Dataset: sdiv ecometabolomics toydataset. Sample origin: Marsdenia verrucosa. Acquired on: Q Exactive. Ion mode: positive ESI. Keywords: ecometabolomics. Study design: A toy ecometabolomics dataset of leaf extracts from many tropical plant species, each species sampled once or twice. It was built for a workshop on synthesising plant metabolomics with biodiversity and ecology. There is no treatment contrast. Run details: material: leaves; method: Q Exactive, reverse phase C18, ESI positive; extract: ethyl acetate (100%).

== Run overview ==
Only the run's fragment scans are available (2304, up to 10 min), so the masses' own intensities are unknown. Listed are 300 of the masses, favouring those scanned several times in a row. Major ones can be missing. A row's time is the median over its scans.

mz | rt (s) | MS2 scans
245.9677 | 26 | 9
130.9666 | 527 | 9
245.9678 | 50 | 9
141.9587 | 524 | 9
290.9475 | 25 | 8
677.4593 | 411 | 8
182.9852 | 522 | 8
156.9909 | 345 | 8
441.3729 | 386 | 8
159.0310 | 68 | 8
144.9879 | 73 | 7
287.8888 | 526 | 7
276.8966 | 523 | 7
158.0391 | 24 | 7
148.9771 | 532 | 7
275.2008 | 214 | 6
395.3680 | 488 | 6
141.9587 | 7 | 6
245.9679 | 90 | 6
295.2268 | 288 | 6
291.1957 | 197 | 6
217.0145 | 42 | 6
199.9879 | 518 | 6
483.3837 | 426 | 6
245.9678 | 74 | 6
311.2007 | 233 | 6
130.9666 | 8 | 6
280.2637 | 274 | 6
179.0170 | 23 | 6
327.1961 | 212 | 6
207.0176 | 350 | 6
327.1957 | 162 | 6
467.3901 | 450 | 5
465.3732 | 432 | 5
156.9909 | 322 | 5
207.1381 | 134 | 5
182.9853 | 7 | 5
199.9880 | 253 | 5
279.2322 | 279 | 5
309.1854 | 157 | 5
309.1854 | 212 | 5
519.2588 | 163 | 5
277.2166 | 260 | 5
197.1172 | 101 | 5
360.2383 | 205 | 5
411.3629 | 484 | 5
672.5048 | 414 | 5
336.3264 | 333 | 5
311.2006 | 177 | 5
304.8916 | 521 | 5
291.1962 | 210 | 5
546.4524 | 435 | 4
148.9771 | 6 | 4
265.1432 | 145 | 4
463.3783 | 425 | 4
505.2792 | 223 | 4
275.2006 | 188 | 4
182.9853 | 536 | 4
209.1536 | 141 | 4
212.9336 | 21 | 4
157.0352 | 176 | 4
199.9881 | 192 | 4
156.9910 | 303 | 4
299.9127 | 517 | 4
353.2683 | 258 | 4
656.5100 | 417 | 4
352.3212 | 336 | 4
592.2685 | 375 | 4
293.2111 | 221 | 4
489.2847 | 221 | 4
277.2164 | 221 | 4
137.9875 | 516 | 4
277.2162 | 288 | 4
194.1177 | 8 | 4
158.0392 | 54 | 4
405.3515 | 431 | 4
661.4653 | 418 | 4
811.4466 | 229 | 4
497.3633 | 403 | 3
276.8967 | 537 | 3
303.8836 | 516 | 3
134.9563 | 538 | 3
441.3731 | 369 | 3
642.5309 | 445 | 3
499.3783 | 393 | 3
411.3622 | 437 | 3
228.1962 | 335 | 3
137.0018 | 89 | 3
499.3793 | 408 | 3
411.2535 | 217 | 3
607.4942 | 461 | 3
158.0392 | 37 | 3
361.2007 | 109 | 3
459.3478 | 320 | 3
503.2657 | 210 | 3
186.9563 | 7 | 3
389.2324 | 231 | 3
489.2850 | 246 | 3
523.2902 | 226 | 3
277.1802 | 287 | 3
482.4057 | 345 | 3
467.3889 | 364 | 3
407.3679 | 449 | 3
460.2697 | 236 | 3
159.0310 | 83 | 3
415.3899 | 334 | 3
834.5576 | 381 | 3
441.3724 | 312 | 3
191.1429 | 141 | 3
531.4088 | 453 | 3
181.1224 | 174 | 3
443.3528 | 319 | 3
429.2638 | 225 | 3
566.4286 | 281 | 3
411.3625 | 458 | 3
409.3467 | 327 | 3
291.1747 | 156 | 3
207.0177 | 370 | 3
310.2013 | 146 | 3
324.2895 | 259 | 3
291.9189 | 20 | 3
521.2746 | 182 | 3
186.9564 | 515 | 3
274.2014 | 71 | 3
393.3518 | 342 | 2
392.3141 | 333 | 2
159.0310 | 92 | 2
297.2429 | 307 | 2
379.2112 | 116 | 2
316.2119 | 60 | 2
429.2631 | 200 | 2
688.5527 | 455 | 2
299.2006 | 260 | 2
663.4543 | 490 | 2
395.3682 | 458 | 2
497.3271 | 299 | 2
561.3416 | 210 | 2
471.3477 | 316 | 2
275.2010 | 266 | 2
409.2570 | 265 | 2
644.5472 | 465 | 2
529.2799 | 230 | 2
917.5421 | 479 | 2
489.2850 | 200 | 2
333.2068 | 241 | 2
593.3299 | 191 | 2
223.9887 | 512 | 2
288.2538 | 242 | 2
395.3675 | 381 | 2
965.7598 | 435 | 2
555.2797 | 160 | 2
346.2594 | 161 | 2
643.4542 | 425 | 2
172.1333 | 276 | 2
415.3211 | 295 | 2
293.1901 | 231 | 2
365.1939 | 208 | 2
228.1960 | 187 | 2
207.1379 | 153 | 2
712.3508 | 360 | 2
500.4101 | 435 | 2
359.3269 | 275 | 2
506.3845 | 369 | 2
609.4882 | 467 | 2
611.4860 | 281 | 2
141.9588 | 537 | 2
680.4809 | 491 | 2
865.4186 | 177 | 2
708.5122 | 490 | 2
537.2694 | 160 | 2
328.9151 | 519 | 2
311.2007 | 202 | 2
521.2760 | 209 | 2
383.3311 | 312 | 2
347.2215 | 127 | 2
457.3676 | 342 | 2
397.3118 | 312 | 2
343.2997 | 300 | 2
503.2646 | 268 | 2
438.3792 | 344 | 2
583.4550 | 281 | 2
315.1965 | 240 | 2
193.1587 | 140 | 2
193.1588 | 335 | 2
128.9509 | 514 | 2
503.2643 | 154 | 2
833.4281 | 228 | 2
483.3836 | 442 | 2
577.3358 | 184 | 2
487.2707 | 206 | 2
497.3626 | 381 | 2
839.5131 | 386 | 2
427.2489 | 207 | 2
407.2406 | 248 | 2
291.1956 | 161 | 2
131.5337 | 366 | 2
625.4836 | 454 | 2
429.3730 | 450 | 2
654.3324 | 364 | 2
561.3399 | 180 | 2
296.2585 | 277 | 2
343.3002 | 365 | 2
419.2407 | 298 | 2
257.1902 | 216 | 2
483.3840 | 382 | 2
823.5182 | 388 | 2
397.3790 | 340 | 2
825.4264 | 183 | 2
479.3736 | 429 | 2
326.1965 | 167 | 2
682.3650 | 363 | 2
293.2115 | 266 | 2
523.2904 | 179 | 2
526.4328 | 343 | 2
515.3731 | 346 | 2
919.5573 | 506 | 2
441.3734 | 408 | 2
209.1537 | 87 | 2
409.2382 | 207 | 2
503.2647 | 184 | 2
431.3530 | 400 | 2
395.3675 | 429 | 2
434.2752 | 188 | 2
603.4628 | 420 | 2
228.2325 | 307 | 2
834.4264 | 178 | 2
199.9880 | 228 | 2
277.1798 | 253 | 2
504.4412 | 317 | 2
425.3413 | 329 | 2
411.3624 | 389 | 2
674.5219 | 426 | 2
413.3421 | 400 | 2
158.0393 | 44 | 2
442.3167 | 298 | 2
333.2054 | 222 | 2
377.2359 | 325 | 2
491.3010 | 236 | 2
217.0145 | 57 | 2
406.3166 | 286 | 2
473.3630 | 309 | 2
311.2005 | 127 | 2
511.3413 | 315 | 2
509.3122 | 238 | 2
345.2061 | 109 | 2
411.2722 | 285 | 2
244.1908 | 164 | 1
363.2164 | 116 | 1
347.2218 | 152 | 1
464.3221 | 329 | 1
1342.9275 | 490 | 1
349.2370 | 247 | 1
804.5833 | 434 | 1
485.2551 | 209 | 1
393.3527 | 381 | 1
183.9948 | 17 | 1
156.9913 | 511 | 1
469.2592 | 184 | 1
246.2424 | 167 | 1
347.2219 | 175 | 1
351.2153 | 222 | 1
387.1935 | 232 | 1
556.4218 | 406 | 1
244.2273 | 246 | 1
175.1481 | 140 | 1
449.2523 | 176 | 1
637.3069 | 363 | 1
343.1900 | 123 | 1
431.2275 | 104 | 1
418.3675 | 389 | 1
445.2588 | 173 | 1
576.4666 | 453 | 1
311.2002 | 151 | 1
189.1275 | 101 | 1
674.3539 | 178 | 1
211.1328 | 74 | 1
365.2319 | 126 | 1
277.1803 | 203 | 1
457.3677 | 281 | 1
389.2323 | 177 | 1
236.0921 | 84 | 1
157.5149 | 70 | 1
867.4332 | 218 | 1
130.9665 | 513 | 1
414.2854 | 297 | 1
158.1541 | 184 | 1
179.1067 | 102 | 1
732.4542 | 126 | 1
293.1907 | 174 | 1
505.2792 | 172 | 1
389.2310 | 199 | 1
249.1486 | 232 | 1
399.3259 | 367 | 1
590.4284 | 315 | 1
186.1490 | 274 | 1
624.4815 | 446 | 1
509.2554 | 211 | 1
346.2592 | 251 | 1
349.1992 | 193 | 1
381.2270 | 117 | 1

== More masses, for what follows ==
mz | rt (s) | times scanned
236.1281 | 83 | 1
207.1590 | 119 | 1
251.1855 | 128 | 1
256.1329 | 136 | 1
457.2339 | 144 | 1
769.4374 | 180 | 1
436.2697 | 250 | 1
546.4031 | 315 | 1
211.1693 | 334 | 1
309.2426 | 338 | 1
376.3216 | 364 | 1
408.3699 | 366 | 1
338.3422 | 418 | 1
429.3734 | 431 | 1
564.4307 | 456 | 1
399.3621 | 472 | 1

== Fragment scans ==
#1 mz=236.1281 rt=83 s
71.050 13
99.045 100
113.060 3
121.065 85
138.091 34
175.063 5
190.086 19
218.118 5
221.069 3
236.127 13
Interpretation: [M+H]+ of C13H17NO3, probably N-[2-(4-hydroxyphenyl)ethyl]-4-oxopentanamide, CC(=O)CCC(=O)NCCc1ccc(O)cc1. (p = 0.79). Class: Phenols.
Possible structures for C13H17NO3 [M+H]+ (probability):
  N-[2-(4-hydroxyphenyl)ethyl]-4-oxopentanamide, CC(=O)CCC(=O)NCCc1ccc(O)cc1, p=0.79
  something else, p=0.21
Assigned peaks:
  m/z 71.050 C4H7O+
  m/z 99.045 C5H7O2+
  m/z 121.065 C8H9O+
  m/z 138.091 C8H12NO+ (C5H6O2 lost)
  m/z 190.086 C11H12NO2+ (C2H6O lost)
  m/z 218.118 C13H16NO2+ (H2O lost)
  m/z 236.127 C13H18NO3+ (precursor)

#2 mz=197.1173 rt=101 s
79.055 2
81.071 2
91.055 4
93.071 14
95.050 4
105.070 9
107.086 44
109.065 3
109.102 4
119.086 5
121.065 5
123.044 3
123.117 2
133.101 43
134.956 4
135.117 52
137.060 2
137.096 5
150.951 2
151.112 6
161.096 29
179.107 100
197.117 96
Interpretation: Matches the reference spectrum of Loliolide. Formula C11H16O3, ion [M+H]+, structure CC1(C)CC(O)CC2(C)OC(=O)C=C12. Regioisomers cannot be ruled out by MS2. Compound class: Organoheterocyclic compounds / Benzofurans.
Assigned peaks:
  m/z 79.055 C6H7+
  m/z 81.071 C6H9+
  m/z 91.055 C7H7+
  m/z 93.071 C7H9+
  m/z 95.050 C6H7O+
  m/z 105.070 C8H9+ (C3H8O3 lost)
  m/z 107.086 C8H11+ (C3H6O3 lost)
  m/z 109.065 C7H9O+ (C4H8O2 lost)
  m/z 109.102 C8H13+ (C3H4O3 lost)
  m/z 119.086 C9H11+ (C2H6O3 lost)
  m/z 121.065 C8H9O+ (C3H8O2 lost)
  m/z 123.044 C7H7O2+ (C4H10O lost)
  m/z 123.117 C9H15+ (C2H2O3 lost)
  m/z 135.117 C10H15+ (CH2O3 lost)
  m/z 137.060 C8H9O2+ (C3H8O lost)
  m/z 137.096 C9H13O+ (C2H4O2 lost)
  m/z 151.112 C10H15O+ (CH2O2 lost)
  m/z 161.096 C11H13O+ (2 H2O lost)
  m/z 179.107 C11H15O2+ (H2O lost)
  m/z 197.117 C11H17O3+ (precursor)

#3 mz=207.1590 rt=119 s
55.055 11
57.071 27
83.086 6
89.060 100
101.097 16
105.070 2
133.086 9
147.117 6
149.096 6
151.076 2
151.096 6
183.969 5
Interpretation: [M+H]+ of C10H22O4, probably Triethylene glycol monobutyl ether, CCCCOCCOCCOCCO. (p = 0.90). Class: Organooxygen compounds.
Possible structures for C10H22O4 [M+H]+ (probability):
  Triethylene glycol monobutyl ether, CCCCOCCOCCOCCO, p=0.90
  something else, p=0.10
Assigned peaks:
  m/z 55.055 C4H7+
  m/z 57.071 C4H9+
  m/z 83.086 C6H11+
  m/z 89.060 C4H9O2+
  m/z 101.097 C6H13O+
  m/z 151.096 C6H15O4+ (C4H8 lost)

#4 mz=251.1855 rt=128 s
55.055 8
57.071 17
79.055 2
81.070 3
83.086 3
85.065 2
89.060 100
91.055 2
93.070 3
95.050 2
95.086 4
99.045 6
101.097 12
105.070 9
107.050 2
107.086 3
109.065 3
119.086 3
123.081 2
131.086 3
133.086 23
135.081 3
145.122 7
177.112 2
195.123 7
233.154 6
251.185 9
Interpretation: [M+H]+ of C12H26O5. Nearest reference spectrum Tetraethyleneglycol monobutyl ether, CCCCOCCOCCOCCOCCO; the fit is partial, so an isomer is as likely.
Assigned peaks:
  m/z 55.055 C4H7+
  m/z 57.071 C4H9+
  m/z 83.086 C6H11+
  m/z 89.060 C4H9O2+
  m/z 101.097 C6H13O+
  m/z 145.122 C8H17O2+
  m/z 195.123 C8H19O5+ (C4H8 lost)
  m/z 251.185 C12H27O5+ (precursor)

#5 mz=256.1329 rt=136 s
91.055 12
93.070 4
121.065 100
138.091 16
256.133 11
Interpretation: Tentatively N-[2-(4-hydroxyphenyl)ethyl]-2-phenylacetamide, O=C(Cc1ccccc1)NCCc1ccc(O)cc1 (C16H17NO2, [M+H]+). (p = 0.68).
Possible structures for C16H17NO2 [M+H]+ (probability):
  N-[2-(4-hydroxyphenyl)ethyl]-2-phenylacetamide, O=C(Cc1ccccc1)NCCc1ccc(O)cc1, p=0.68
  something else, p=0.32
Assigned peaks:
  m/z 91.055 C7H7+
  m/z 93.070 C7H9+
  m/z 121.065 C8H9O+
  m/z 138.091 C8H12NO+
  m/z 256.133 C16H18NO2+ (precursor)

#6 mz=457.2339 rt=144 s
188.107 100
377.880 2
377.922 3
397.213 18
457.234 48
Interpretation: [M+H]+ of C25H32N2O6, probably Vindoline, CCC12C=CCN3CCC4(c5ccc(OC)cc5N(C)C4C(O)(C(=O)OC)C1OC(C)=O)C32. (p = 0.79). Class: Plumeran-type alkaloids.
Possible structures for C25H32N2O6 [M+H]+ (probability):
  Vindoline, CCC12C=CCN3CCC4(c5ccc(OC)cc5N(C)C4C(O)(C(=O)OC)C1OC(C)=O)C32, p=0.79
  CCC12C=CCN3CCC4(c5cc(C)c(OC)cc5NC4C(O)(C(=O)OC)C1OC(C)=O)C32, p=0.07
  something else, p=0.14
Assigned peaks:
  m/z 188.107 C12H14NO+
  m/z 397.213 C23H29N2O4+ (C2H4O2 lost)
  m/z 457.234 C25H33N2O6+ (precursor)

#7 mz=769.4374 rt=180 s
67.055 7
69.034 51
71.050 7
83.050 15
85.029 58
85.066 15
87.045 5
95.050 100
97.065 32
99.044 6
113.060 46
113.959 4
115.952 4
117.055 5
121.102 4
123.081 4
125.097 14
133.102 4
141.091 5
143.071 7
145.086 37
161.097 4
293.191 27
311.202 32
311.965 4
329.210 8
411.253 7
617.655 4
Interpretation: [M+H]+ of C40H64O14; a weak lead is CC=C(C)C(=O)OC1C2C3(C)CCC(OC4CC(OC)C(OC5OC(C)C(O)C(OC)C5O)C(C)O4)CC3CCC2(O)C2(O)CCC(C(C)=O)C2(C)C1O or something close to it. (p = 0.67). Class: Steroids and steroid derivatives.
Assigned peaks:
  m/z 67.055 C5H7+
  m/z 69.034 C4H5O+
  m/z 71.050 C4H7O+
  m/z 83.050 C5H7O+
  m/z 85.029 C4H5O2+
  m/z 85.066 C5H9O+
  m/z 87.045 C4H7O2+
  m/z 95.050 C6H7O+
  m/z 97.065 C6H9O+
  m/z 99.044 C5H7O2+
  m/z 113.060 C6H9O2+
  m/z 117.055 C5H9O3+
  m/z 125.097 C8H13O+
  m/z 141.091 C8H13O2+
  m/z 143.071 C7H11O3+
  m/z 145.086 C7H13O3+
  m/z 161.097 C11H13O+
  m/z 293.191 C21H25O+
  m/z 311.202 C21H27O2+
  m/z 411.253 C26H35O4+

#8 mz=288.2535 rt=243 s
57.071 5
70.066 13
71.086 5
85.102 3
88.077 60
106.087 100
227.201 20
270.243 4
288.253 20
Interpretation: Putatively Lauryl diethanolamide (C16H33NO3, [M+H]+): CCCCCCCCCCCC(=O)N(CCO)CCO Branching and double-bond position are not determined by this spectrum. Belongs to Lipids and lipid-like molecules > Fatty Acyls.
Assigned peaks:
  m/z 57.071 C4H9+
  m/z 70.066 C4H8N+
  m/z 71.086 C5H11+
  m/z 85.102 C6H13+
  m/z 88.077 C4H10NO+
  m/z 106.087 C4H12NO2+
  m/z 227.201 C14H27O2+ (C2H7NO lost)
  m/z 270.243 C16H32NO2+ (H2O lost)
  m/z 288.253 C16H34NO3+ (precursor)

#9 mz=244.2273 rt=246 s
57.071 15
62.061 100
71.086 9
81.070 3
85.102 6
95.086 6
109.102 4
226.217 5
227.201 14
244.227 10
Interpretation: C14H29NO2, seen as [M+H]+. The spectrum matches N-lauroylethanolamine, CCCCCCCCCCCC(=O)NCCO (MSI level 2). Shorthand NAE 12:0. The spectrum does not place double bonds or branches. Compound class: Organic nitrogen compounds / Organonitrogen compounds.
Assigned peaks:
  m/z 57.071 C4H9+
  m/z 62.061 C2H8NO+
  m/z 71.086 C5H11+
  m/z 81.070 C6H9+
  m/z 95.086 C7H11+
  m/z 109.102 C8H13+
  m/z 226.217 C14H28NO+ (H2O lost)
  m/z 227.201 C14H27O2+ (NH3 lost)
  m/z 244.227 C14H30NO2+ (precursor)

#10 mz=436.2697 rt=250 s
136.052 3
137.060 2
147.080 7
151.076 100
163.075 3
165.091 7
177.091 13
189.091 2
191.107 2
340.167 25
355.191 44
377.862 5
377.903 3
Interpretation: C24H34O6, seen as [M+NH4]+. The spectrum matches 4-[(2R,3R)-3-[(3,4-dimethoxyphenyl)methyl]-4-methoxy-2-(methoxymethyl)butyl]-1,2-dimethoxybenzene, COCC(Cc1ccc(OC)c(OC)c1)C(COC)Cc1ccc(OC)c(OC)c1 (MSI level 2). (Lignans, neolignans and related compounds / Dibenzylbutane lignans).
Assigned peaks:
  m/z 137.060 C8H9O2+
  m/z 147.080 C10H11O+
  m/z 151.076 C9H11O2+
  m/z 163.075 C10H11O2+
  m/z 165.091 C10H13O2+
  m/z 177.091 C11H13O2+
  m/z 191.107 C12H15O2+
  m/z 340.167 C21H24O4+•
  m/z 355.191 C22H27O4+

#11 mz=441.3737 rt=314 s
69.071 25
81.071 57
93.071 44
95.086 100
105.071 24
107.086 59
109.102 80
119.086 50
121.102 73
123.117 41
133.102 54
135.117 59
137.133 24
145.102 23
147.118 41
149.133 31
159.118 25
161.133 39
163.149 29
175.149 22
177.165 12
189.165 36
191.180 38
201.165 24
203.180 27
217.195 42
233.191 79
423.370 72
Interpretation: Neutral formula C30H48O2 ([M+H]+); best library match 22-Hydoxy-2-hopen-1-one, SMILES C1CC2C3(C)C(=O)C=CC(C)(C)C3CCC2(C)C2(C)CCC3C(C(C)(C)O)CCC3(C)C12. No standard was run, so an isomer is possible.
Assigned peaks:
  m/z 69.071 C5H9+
  m/z 81.071 C6H9+
  m/z 93.071 C7H9+
  m/z 95.086 C7H11+
  m/z 105.071 C8H9+
  m/z 107.086 C8H11+
  m/z 109.102 C8H13+
  m/z 119.086 C9H11+
  m/z 123.117 C9H15+
  m/z 135.117 C10H15+
  m/z 137.133 C10H17+
  m/z 145.102 C11H13+
  m/z 147.118 C11H15+
  m/z 149.133 C11H17+
  m/z 159.118 C12H15+
  m/z 161.133 C12H17+
  m/z 163.149 C12H19+
  m/z 175.149 C13H19+
  m/z 177.165 C13H21+
  m/z 189.165 C14H21+
  m/z 191.180 C14H23+
  m/z 201.165 C15H21+
  m/z 203.180 C15H23+
  m/z 217.195 C16H25+
  m/z 233.191 C16H25O+

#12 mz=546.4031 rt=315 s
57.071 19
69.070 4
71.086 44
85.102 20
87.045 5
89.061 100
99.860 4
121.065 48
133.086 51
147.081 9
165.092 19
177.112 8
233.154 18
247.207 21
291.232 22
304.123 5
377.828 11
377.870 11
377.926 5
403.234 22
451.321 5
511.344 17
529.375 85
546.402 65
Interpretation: Tentatively CCCCCCCCCc1ccc(OCCOCCOCCOCCOCCOCCOCCO)cc1 (C29H52O8, [M+NH4]+). (p = 0.54). Class: Phenol ethers.
Possible structures for C29H52O8 [M+NH4]+ (probability):
  CCCCCCCCCc1ccc(OCCOCCOCCOCCOCCOCCOCCO)cc1, p=0.54
  CCCCCCC(C)(C)c1ccc(OCCOCCOCCOCCOCCOCCOCCO)cc1, p=0.09
  CCC(C)CCC(CC)c1ccc(OCCOCCOCCOCCOCCOCCOCCO)cc1, p=0.04
  something else, p=0.33
Assigned peaks:
  m/z 57.071 C4H9+
  m/z 71.086 C5H11+
  m/z 85.102 C6H13+
  m/z 87.045 C4H7O2+
  m/z 121.065 C8H9O+
  m/z 147.081 C10H11O+
  m/z 165.092 C10H13O2+
  m/z 233.154 C15H21O2+
  m/z 247.207 C17H27O+
  m/z 291.232 C19H31O2+
  m/z 403.234 C20H35O8+
  m/z 529.375 C29H53O8+ (NH3 lost)
  m/z 546.402 C29H56NO8+ (precursor)

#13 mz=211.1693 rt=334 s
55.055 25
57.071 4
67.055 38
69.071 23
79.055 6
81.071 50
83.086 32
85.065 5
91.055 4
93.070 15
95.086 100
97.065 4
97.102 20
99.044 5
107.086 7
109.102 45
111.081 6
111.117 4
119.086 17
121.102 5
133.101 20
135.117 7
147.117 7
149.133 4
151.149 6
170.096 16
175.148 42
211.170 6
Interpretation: Probably FA 13:1;O, C13H24O3, as [M+H-H2O]+. (p = 0.73).
Assigned peaks:
  m/z 55.055 C4H7+
  m/z 57.071 C4H9+
  m/z 67.055 C5H7+
  m/z 69.071 C5H9+
  m/z 79.055 C6H7+
  m/z 81.071 C6H9+
  m/z 83.086 C6H11+
  m/z 85.065 C5H9O+
  m/z 93.070 C7H9+
  m/z 95.086 C7H11+
  m/z 97.065 C6H9O+
  m/z 97.102 C7H13+
  m/z 99.044 C5H7O2+
  m/z 107.086 C8H11+
  m/z 109.102 C8H13+
  m/z 111.081 C7H11O+
  m/z 135.117 C10H15+ (C3H8O2 lost)
  m/z 147.117 C11H15+
  m/z 149.133 C11H17+ (C2H6O2 lost)
  m/z 151.149 C11H19+ (C2H4O2 lost)
  m/z 175.148 C13H19+ (2 H2O lost)
  m/z 211.170 C13H23O2+ (precursor)

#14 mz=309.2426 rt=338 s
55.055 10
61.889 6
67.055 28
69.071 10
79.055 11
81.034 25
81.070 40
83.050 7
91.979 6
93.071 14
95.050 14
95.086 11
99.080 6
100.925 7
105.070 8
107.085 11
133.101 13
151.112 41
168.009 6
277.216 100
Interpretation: Tentatively the lipid FA 18:3;O methyl ester (C19H32O3, [M+H]+). (p = 0.58).
Assigned peaks:
  m/z 55.055 C4H7+
  m/z 67.055 C5H7+
  m/z 69.071 C5H9+
  m/z 79.055 C6H7+
  m/z 81.034 C5H5O+
  m/z 81.070 C6H9+
  m/z 83.050 C5H7O+
  m/z 93.071 C7H9+
  m/z 95.050 C6H7O+
  m/z 95.086 C7H11+
  m/z 99.080 C6H11O+
  m/z 105.070 C8H9+
  m/z 107.085 C8H11+
  m/z 151.112 C10H15O+
  m/z 277.216 C18H29O2+ (CH4O lost)

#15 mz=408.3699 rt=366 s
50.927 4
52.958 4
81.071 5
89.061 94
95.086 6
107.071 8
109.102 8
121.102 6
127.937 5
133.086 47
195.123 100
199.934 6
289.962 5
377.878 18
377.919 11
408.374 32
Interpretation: [M+NH4]+ of C22H46O5; a weak lead is 2-[2-[2-(2-tetradecoxyethoxy)ethoxy]ethoxy]ethanol, CCCCCCCCCCCCCCOCCOCCOCCOCCO or something close to it. (p = 0.61). Class: Organooxygen compounds.
Assigned peaks:
  m/z 81.071 C6H9+
  m/z 95.086 C7H11+
  m/z 107.071 C4H11O3+
  m/z 109.102 C8H13+
  m/z 195.123 C8H19O5+
  m/z 408.374 C22H50NO5+ (precursor)

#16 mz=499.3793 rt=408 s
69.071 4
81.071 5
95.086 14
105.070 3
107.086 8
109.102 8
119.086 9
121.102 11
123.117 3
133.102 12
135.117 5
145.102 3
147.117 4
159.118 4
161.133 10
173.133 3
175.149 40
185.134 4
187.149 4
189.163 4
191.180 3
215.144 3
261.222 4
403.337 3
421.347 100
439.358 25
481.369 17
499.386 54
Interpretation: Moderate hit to 2a-Acetoxy-3,22-stictandione, CC(=O)OC1CC2(C)C(CCC3(C)C2CCC2C4(C)CCC(C)(C)C(=O)C4CCC23C)C(C)(C)C1=O; C32H50O4 as [M+H]+. The formula is firmer than the structure.
Assigned peaks:
  m/z 69.071 C5H9+
  m/z 81.071 C6H9+
  m/z 95.086 C7H11+
  m/z 105.070 C8H9+
  m/z 107.086 C8H11+
  m/z 109.102 C8H13+
  m/z 119.086 C9H11+
  m/z 123.117 C9H15+
  m/z 135.117 C10H15+
  m/z 145.102 C11H13+
  m/z 147.117 C11H15+
  m/z 159.118 C12H15+
  m/z 161.133 C12H17+
  m/z 173.133 C13H17+
  m/z 175.149 C13H19+
  m/z 187.149 C14H19+
  m/z 189.163 C14H21+
  m/z 191.180 C14H23+
  m/z 421.347 C30H45O+ (C2H6O3 lost)
  m/z 439.358 C30H47O2+ (C2H4O2 lost)
  m/z 499.386 C32H51O4+ (precursor)

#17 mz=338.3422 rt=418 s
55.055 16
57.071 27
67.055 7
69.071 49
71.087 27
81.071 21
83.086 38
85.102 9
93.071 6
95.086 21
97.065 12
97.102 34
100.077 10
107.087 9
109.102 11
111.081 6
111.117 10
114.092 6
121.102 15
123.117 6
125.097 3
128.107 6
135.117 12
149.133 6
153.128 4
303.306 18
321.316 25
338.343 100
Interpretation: Tentatively the lipid FA 22:1 amide (C22H43NO, [M+H]+). (p = 0.58).
Assigned peaks:
  m/z 55.055 C4H7+
  m/z 57.071 C4H9+
  m/z 67.055 C5H7+
  m/z 69.071 C5H9+
  m/z 71.087 C5H11+
  m/z 81.071 C6H9+
  m/z 83.086 C6H11+
  m/z 85.102 C6H13+
  m/z 93.071 C7H9+
  m/z 95.086 C7H11+
  m/z 97.065 C6H9O+
  m/z 97.102 C7H13+
  m/z 100.077 C5H10NO+
  m/z 107.087 C8H11+
  m/z 109.102 C8H13+
  m/z 111.081 C7H11O+
  m/z 111.117 C8H15+
  m/z 114.092 C6H12NO+
  m/z 123.117 C9H15+
  m/z 125.097 C8H13O+
  m/z 128.107 C7H14NO+
  m/z 135.117 C10H15+
  m/z 149.133 C11H17+
  m/z 153.128 C10H17O+
  m/z 303.306 C22H39+ (H2O + NH3 lost)
  m/z 321.316 C22H41O+ (NH3 lost)
  m/z 338.343 C22H44NO+ (precursor)

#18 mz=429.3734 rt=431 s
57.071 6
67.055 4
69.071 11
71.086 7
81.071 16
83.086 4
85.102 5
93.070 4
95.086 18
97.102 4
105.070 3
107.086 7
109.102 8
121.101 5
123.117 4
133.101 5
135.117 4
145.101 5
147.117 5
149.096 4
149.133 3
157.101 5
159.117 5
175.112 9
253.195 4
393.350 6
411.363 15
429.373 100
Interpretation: [M+H]+ of C29H48O2; a weak lead is CCC(CCC(C)C1CCC2C3C(=O)C=C4CC(O)CCC4(C)C3CCC12C)C(C)C or something close to it. (p = 0.51). Class: Steroids and steroid derivatives.
Possible structures for C29H48O2 [M+H]+ (probability):
  CCC(CCC(C)C1CCC2C3C(=O)C=C4CC(O)CCC4(C)C3CCC12C)C(C)C, p=0.46
  Stigmastane-3,6-dione, CCC(CCC(C)C1CCC2C3CC(=O)C4CC(=O)CCC4(C)C3CCC12C)C(C)C, p=0.08
  CCC(CCC(C)C1CCC2C3C(C=O)=C4CC(O)CCC4(C)C3CCC12C)C(C)C, p=0.04
  CCC(CCC(C)C1CCC2C3C(=O)C(=O)C4CCCCC4(C)C3CCC12C)C(C)C, p=0.03
  something else, p=0.39
Assigned peaks:
  m/z 57.071 C4H9+
  m/z 67.055 C5H7+
  m/z 69.071 C5H9+
  m/z 71.086 C5H11+
  m/z 81.071 C6H9+
  m/z 83.086 C6H11+
  m/z 85.102 C6H13+
  m/z 93.070 C7H9+
  m/z 95.086 C7H11+
  m/z 97.102 C7H13+
  m/z 105.070 C8H9+
  m/z 107.086 C8H11+
  m/z 109.102 C8H13+
  m/z 123.117 C9H15+
  m/z 135.117 C10H15+
  m/z 145.101 C11H13+
  m/z 147.117 C11H15+
  m/z 149.096 C10H13O+
  m/z 149.133 C11H17+
  m/z 157.101 C12H13+
  m/z 159.117 C12H15+
  m/z 175.112 C12H15O+
  m/z 411.363 C29H47O+ (H2O lost)
  m/z 429.373 C29H49O2+ (precursor)

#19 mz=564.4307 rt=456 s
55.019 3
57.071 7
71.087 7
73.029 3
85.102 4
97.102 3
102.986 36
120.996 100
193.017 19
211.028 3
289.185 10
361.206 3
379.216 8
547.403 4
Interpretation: [M+NH4]+ of C30H58O6S; a weak lead is Propanoic acid, 3,3'-sulfonylbis-, didodecyl ester, CCCCCCCCCCCCOC(=O)CCS(=O)(=O)CCC(=O)OCCCCCCCCCCCC or something close to it. (p = 0.50). Class: Carboxylic acids and derivatives.
Assigned peaks:
  m/z 57.071 C4H9+
  m/z 71.087 C5H11+
  m/z 85.102 C6H13+
  m/z 102.986 C3H3O2S+
  m/z 120.996 C3H5O3S+
  m/z 193.017 C6H9O5S+
  m/z 289.185 C15H29O3S+
  m/z 379.216 C18H35O6S+

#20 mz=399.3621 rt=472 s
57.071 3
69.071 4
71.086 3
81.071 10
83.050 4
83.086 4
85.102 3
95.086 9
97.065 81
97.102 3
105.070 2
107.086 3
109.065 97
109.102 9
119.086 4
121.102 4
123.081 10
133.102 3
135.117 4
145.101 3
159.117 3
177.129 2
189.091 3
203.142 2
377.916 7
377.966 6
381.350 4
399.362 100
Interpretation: Tentatively campest-4-en-3-one, CC(C)C(C)CCC(C)C1CCC2C3CCC4=CC(=O)CCC4(C)C3CCC12C (C28H46O, [M+H]+). (p = 0.68). Class: Steroids and steroid derivatives.
Possible structures for C28H46O [M+H]+ (probability):
  campest-4-en-3-one, CC(C)C(C)CCC(C)C1CCC2C3CCC4=CC(=O)CCC4(C)C3CCC12C, p=0.68
  CCC(C)CCCC(C)C1CCC2C3CCC4=CC(=O)CCC4(C)C3CCC12C, p=0.03
  something else, p=0.29
Assigned peaks:
  m/z 81.071 C6H9+
  m/z 83.086 C6H11+
  m/z 95.086 C7H11+
  m/z 97.065 C6H9O+
  m/z 109.065 C7H9O+
  m/z 109.102 C8H13+
  m/z 123.081 C8H11O+
  m/z 399.362 C28H47O+ (precursor)

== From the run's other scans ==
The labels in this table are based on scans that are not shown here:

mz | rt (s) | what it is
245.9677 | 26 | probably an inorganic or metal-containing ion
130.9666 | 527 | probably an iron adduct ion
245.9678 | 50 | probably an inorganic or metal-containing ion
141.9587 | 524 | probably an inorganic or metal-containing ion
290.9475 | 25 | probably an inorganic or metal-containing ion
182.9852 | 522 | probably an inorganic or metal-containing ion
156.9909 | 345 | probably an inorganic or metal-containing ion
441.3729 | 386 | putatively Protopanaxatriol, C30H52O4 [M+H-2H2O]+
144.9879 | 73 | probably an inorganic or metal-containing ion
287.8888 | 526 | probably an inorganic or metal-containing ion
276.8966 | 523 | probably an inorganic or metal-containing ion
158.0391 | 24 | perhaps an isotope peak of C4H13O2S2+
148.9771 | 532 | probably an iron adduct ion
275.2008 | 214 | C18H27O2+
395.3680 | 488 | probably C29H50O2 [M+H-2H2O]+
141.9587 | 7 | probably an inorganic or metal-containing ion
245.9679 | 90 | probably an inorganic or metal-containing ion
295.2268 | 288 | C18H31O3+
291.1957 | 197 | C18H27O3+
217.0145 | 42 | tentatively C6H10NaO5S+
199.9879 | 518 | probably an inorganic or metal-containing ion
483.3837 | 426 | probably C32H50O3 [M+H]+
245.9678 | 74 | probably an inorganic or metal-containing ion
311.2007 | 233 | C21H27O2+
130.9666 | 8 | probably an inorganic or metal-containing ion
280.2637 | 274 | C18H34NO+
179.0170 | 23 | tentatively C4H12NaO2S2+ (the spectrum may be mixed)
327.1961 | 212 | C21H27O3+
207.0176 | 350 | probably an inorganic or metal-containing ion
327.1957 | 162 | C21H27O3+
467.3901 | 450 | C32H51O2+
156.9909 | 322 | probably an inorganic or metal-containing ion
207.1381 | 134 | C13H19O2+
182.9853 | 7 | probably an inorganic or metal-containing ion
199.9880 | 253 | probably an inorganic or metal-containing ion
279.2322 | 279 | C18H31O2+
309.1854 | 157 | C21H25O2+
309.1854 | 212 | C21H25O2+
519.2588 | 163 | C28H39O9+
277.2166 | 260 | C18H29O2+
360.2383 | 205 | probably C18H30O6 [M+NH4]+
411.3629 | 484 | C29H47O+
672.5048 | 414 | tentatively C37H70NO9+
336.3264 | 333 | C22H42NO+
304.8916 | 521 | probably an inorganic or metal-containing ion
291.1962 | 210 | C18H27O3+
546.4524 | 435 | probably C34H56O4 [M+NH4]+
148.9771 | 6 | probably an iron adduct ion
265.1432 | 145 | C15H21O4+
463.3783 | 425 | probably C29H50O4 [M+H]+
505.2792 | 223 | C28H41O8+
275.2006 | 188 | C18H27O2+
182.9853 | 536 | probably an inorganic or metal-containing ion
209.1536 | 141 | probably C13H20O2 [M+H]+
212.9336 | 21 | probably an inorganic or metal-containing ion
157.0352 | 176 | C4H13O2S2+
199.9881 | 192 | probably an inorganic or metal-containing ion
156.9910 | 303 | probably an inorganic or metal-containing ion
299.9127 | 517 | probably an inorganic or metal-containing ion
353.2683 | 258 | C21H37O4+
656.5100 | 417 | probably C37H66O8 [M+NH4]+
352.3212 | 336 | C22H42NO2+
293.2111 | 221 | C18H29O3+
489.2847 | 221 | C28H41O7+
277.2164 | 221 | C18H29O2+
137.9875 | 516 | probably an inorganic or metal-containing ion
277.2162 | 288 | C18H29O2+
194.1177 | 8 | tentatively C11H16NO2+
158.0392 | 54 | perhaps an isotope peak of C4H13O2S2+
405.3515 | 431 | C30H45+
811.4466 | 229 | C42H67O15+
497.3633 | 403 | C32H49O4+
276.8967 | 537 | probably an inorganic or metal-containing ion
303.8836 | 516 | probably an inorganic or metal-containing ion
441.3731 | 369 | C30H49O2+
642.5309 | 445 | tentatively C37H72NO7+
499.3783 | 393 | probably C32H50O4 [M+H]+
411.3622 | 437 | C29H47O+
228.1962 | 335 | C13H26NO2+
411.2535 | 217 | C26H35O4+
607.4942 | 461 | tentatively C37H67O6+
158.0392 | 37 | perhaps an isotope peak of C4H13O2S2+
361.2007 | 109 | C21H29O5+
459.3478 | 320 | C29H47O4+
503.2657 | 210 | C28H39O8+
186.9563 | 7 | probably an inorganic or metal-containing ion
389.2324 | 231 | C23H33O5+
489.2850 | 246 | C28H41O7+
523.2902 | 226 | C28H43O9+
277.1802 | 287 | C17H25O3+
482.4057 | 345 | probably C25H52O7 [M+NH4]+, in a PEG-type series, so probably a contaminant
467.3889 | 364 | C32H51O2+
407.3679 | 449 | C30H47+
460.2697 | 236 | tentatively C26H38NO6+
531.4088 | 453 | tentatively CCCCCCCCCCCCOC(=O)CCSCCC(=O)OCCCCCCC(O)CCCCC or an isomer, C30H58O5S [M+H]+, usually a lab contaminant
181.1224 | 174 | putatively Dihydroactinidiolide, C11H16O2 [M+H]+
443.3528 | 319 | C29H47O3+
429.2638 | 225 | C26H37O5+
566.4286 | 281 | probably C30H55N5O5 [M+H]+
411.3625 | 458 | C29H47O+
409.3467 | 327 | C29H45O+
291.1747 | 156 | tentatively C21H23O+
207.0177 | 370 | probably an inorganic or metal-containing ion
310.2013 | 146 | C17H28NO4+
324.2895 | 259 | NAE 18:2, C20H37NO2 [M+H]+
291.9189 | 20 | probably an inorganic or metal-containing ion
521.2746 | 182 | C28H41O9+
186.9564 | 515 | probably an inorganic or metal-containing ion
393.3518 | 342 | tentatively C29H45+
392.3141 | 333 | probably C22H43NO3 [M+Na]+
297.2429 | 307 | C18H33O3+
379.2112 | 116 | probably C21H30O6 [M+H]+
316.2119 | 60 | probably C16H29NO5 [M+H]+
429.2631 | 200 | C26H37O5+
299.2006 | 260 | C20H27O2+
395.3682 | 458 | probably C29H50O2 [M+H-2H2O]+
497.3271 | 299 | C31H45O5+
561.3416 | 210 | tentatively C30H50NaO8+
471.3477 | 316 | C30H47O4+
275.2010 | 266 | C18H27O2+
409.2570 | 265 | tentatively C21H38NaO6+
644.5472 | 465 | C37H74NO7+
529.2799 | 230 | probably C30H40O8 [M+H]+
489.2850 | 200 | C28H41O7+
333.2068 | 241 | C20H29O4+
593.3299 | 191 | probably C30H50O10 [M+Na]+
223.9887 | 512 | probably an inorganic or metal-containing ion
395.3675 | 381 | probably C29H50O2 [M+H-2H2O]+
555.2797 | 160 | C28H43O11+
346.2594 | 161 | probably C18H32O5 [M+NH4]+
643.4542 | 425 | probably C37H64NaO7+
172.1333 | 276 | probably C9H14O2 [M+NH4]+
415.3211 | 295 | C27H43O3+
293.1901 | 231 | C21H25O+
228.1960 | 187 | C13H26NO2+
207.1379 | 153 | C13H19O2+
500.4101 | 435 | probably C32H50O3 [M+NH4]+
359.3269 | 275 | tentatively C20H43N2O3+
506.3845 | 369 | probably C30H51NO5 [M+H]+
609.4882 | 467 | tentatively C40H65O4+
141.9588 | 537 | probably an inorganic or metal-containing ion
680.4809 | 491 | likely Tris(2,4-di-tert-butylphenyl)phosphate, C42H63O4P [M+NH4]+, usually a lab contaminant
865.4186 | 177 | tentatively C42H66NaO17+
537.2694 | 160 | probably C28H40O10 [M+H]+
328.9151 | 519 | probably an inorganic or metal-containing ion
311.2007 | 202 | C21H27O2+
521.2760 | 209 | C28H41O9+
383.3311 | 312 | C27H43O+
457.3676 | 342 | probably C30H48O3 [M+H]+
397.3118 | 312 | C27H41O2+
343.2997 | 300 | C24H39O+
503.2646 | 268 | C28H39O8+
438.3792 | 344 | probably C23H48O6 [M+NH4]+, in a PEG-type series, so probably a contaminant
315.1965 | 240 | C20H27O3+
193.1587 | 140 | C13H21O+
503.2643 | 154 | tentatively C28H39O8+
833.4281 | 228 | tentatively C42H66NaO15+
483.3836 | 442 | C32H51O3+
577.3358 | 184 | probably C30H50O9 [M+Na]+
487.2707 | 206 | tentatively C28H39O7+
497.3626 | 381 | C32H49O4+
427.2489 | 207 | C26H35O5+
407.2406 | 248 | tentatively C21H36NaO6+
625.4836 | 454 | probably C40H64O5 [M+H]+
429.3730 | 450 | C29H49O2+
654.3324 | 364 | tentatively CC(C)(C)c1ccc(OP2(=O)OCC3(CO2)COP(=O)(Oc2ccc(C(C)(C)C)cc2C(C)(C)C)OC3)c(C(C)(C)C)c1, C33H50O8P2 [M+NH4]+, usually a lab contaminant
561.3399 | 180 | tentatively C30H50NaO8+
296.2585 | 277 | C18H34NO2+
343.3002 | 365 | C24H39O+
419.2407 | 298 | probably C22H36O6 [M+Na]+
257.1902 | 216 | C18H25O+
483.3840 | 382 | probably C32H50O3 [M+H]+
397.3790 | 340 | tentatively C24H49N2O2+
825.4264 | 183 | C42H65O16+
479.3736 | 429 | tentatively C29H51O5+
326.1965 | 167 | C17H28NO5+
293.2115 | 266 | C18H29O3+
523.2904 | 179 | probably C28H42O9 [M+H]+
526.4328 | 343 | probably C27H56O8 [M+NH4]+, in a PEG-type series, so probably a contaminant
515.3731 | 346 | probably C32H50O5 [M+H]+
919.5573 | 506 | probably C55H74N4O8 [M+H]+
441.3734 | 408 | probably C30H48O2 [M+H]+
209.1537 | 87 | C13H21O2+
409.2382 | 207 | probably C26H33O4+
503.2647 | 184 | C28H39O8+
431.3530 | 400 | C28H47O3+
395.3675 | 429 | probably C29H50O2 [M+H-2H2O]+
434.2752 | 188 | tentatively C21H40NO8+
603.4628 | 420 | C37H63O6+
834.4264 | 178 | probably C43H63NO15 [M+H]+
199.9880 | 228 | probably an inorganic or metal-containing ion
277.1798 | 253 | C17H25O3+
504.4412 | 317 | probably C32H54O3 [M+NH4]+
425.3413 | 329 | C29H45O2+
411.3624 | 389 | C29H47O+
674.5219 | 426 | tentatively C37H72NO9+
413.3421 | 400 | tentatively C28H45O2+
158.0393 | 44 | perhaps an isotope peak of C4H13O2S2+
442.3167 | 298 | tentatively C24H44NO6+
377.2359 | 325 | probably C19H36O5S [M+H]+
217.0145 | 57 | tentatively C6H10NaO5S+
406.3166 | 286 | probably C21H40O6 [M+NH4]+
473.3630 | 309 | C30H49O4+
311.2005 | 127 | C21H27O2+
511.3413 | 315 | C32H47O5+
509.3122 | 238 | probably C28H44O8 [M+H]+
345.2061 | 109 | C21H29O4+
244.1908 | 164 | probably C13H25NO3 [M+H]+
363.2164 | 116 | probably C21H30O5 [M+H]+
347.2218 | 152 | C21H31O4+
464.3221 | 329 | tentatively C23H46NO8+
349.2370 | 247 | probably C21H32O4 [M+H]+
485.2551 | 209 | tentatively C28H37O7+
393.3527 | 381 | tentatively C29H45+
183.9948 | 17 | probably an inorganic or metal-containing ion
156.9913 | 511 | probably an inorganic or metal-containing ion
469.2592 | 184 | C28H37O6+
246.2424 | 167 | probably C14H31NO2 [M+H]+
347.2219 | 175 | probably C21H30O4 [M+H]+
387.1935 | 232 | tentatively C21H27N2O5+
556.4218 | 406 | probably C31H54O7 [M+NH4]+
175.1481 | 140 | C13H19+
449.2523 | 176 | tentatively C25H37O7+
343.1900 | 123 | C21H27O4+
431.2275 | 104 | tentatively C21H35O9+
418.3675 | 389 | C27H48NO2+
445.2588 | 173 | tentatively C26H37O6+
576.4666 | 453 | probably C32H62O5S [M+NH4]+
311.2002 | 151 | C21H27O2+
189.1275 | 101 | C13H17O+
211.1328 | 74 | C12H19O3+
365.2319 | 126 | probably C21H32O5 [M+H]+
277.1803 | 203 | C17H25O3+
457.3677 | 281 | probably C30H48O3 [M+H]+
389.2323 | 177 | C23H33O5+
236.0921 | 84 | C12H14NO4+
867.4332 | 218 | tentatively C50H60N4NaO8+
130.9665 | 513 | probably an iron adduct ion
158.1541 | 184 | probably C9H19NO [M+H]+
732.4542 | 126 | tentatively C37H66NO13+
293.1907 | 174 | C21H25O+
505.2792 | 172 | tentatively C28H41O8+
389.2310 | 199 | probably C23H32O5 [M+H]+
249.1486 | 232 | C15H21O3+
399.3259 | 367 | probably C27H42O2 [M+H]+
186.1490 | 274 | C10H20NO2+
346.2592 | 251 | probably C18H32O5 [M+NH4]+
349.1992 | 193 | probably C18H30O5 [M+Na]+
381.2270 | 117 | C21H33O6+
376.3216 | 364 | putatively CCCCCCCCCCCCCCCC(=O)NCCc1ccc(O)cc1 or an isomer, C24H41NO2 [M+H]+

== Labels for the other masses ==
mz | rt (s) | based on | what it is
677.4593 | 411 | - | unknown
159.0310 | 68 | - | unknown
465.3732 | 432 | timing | probably [M+H-H2O]+ of the molecule that gives 500.4101 (C32H50O3)
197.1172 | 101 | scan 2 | putatively Loliolide, C11H16O3 [M+H]+
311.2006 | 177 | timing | probably [M+H-2H2O]+ of the molecule that gives 347.2219 (C21H30O4)
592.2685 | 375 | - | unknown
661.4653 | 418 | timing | probably [M+Na]+ of the molecule that gives 656.5100 (C37H66O8)
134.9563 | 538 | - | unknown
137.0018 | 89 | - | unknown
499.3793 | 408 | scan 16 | tentatively 2a-Acetoxy-3,22-stictandione or an isomer, C32H50O4 [M+H]+
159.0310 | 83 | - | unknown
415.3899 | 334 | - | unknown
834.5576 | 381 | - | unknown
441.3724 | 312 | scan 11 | putatively 22-Hydoxy-2-hopen-1-one, C30H48O2 [M+H]+
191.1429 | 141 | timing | probably [M+H-H2O]+ of the molecule that gives 209.1536 (C13H20O2)
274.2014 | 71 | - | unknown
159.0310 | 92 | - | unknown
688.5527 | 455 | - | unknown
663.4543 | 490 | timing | probably [M+H]+ of the molecule that gives 680.4809 (likely Tris(2,4-di-tert-butylphenyl)phosphate), usually a lab contaminant
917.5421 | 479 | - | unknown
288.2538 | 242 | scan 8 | putatively Lauryl diethanolamide or an isomer, C16H33NO3 [M+H]+, usually a lab contaminant
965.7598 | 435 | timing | probably [2M+H]+ of the molecule that gives 500.4101 (C32H50O3)
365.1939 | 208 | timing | probably [M+Na]+ of the molecule that gives 360.2383 (C18H30O6)
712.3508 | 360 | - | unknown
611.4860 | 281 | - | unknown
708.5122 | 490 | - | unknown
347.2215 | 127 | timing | probably [M+H-H2O]+ of the molecule that gives 365.2319 (C21H32O5)
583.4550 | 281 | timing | probably [M+NH4]+ of the molecule that gives 566.4286 (C30H55N5O5)
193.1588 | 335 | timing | probably [M+H-2H2O]+ of the molecule that gives 211.1693 (likely FA 13:1;O)
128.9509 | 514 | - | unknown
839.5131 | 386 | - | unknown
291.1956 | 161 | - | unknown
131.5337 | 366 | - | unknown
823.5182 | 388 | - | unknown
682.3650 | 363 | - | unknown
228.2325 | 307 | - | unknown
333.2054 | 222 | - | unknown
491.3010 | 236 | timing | probably [M+H-H2O]+ of the molecule that gives 509.3122 (C28H44O8)
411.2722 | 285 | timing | probably [M+Na]+ of the molecule that gives 406.3166 (C21H40O6)
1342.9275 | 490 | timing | probably [2M+NH4]+ of the molecule that gives 680.4809 (likely Tris(2,4-di-tert-butylphenyl)phosphate), usually a lab contaminant
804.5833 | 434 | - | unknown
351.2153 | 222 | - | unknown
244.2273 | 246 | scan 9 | putatively N-lauroylethanolamine or an isomer, C14H29NO2 [M+H]+
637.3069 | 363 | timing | probably [M+H]+ of the molecule that gives 654.3324 (C33H50O8P2), usually a lab contaminant
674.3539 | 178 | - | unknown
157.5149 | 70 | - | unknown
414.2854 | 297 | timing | probably [M+NH4]+ of the molecule that gives 419.2407 (C22H36O6)
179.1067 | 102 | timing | probably [M+H-H2O]+ of the molecule that gives 197.1172 (putatively Loliolide)
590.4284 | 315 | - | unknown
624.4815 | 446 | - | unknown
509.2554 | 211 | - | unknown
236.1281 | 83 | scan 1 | likely N-[2-(4-hydroxyphenyl)ethyl]-4-oxopentanamide, C13H17NO3 [M+H]+
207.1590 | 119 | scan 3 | likely Triethylene glycol monobutyl ether, C10H22O4 [M+H]+, usually a lab contaminant
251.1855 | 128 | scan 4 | tentatively Tetraethyleneglycol monobutyl ether or an isomer, C12H26O5 [M+H]+, usually a lab contaminant
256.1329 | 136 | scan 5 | tentatively N-[2-(4-hydroxyphenyl)ethyl]-2-phenylacetamide, C16H17NO2 [M+H]+
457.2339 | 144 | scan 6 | likely Vindoline, C25H32N2O6 [M+H]+
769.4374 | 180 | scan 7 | tentatively CC=C(C)C(=O)OC1C2C3(C)CCC(OC4CC(OC)C(OC5OC(C)C(O)C(OC)C5O)C(C)O4)CC3CCC2(O)C2(O)CCC(C(C)=O)C2(C)C1O or an isomer, C40H64O14 [M+H]+
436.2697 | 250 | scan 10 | putatively 4-[(2R,3R)-3-[(3,4-dimethoxyphenyl)methyl]-4-methoxy-2-(methoxymethyl)butyl]-1,2-dimethoxybenzene, C24H34O6 [M+NH4]+
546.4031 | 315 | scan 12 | tentatively CCCCCCCCCc1ccc(OCCOCCOCCOCCOCCOCCOCCO)cc1, C29H52O8 [M+NH4]+, usually a lab contaminant
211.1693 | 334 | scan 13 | likely FA 13:1;O, C13H24O3 [M+H-H2O]+
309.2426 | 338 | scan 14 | tentatively FA 18:3;O methyl ester, C19H32O3 [M+H]+
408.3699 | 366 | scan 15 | tentatively 2-[2-[2-(2-tetradecoxyethoxy)ethoxy]ethoxy]ethanol or an isomer, C22H46O5 [M+NH4]+, usually a lab contaminant
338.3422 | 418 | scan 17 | tentatively FA 22:1 amide, C22H43NO [M+H]+, usually a lab contaminant
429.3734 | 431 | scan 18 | tentatively CCC(CCC(C)C1CCC2C3C(=O)C=C4CC(O)CCC4(C)C3CCC12C)C(C)C or an isomer, C29H48O2 [M+H]+
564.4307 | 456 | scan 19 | tentatively Propanoic acid, 3,3'-sulfonylbis-, didodecyl ester or an isomer, C30H58O6S [M+NH4]+, usually a lab contaminant
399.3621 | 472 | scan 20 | tentatively campest-4-en-3-one, C28H46O [M+H]+

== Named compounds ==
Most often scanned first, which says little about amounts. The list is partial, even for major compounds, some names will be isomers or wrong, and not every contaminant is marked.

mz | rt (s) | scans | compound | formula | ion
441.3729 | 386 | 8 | putatively Protopanaxatriol | C30H52O4 | [M+H-2H2O]+
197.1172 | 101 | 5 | putatively Loliolide | C11H16O3 | [M+H]+
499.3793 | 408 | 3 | tentatively 2a-Acetoxy-3,22-stictandione or an isomer | C32H50O4 | [M+H]+
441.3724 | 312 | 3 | putatively 22-Hydoxy-2-hopen-1-one | C30H48O2 | [M+H]+
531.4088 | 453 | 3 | tentatively CCCCCCCCCCCCOC(=O)CCSCCC(=O)OCCCCCCC(O)CCCCC or an isomer, usually a lab contaminant | C30H58O5S | [M+H]+
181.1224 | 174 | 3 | putatively Dihydroactinidiolide | C11H16O2 | [M+H]+
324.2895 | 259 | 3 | NAE 18:2 | C20H37NO2 | [M+H]+
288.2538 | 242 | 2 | putatively Lauryl diethanolamide or an isomer, usually a lab contaminant | C16H33NO3 | [M+H]+
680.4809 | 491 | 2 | likely Tris(2,4-di-tert-butylphenyl)phosphate, usually a lab contaminant | C42H63O4P | [M+NH4]+
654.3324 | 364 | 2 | tentatively CC(C)(C)c1ccc(OP2(=O)OCC3(CO2)COP(=O)(Oc2ccc(C(C)(C)C)cc2C(C)(C)C)OC3)c(C(C)(C)C)c1, usually a lab contaminant | C33H50O8P2 | [M+NH4]+
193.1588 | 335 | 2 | likely FA 13:1;O | C13H24O3 | probably [M+H-2H2O]+
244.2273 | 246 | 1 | putatively N-lauroylethanolamine or an isomer | C14H29NO2 | [M+H]+
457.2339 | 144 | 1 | likely Vindoline | C25H32N2O6 | [M+H]+
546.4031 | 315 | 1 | tentatively CCCCCCCCCc1ccc(OCCOCCOCCOCCOCCOCCOCCO)cc1, usually a lab contaminant | C29H52O8 | [M+NH4]+
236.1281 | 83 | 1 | likely N-[2-(4-hydroxyphenyl)ethyl]-4-oxopentanamide | C13H17NO3 | [M+H]+
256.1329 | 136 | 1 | tentatively N-[2-(4-hydroxyphenyl)ethyl]-2-phenylacetamide | C16H17NO2 | [M+H]+
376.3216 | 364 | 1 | putatively CCCCCCCCCCCCCCCC(=O)NCCc1ccc(O)cc1 or an isomer | C24H41NO2 | [M+H]+
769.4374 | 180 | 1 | tentatively CC=C(C)C(=O)OC1C2C3(C)CCC(OC4CC(OC)C(OC5OC(C)C(O)C(OC)C5O)C(C)O4)CC3CCC2(O)C2(O)CCC(C(C)=O)C2(C)C1O or an isomer | C40H64O14 | [M+H]+
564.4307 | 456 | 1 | tentatively Propanoic acid, 3,3'-sulfonylbis-, didodecyl ester or an isomer, usually a lab contaminant | C30H58O6S | [M+NH4]+
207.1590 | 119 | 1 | likely Triethylene glycol monobutyl ether, usually a lab contaminant | C10H22O4 | [M+H]+
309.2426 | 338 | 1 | tentatively FA 18:3;O methyl ester | C19H32O3 | [M+H]+
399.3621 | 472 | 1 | tentatively campest-4-en-3-one | C28H46O | [M+H]+
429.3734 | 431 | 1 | tentatively CCC(CCC(C)C1CCC2C3C(=O)C=C4CC(O)CCC4(C)C3CCC12C)C(C)C or an isomer | C29H48O2 | [M+H]+
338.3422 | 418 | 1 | tentatively FA 22:1 amide, usually a lab contaminant | C22H43NO | [M+H]+
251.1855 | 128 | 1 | tentatively Tetraethyleneglycol monobutyl ether or an isomer, usually a lab contaminant | C12H26O5 | [M+H]+
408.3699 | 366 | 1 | tentatively 2-[2-[2-(2-tetradecoxyethoxy)ethoxy]ethoxy]ethanol or an isomer, usually a lab contaminant | C22H46O5 | [M+NH4]+
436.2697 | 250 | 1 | putatively 4-[(2R,3R)-3-[(3,4-dimethoxyphenyl)methyl]-4-methoxy-2-(methoxymethyl)butyl]-1,2-dimethoxybenzene | C24H34O6 | [M+NH4]+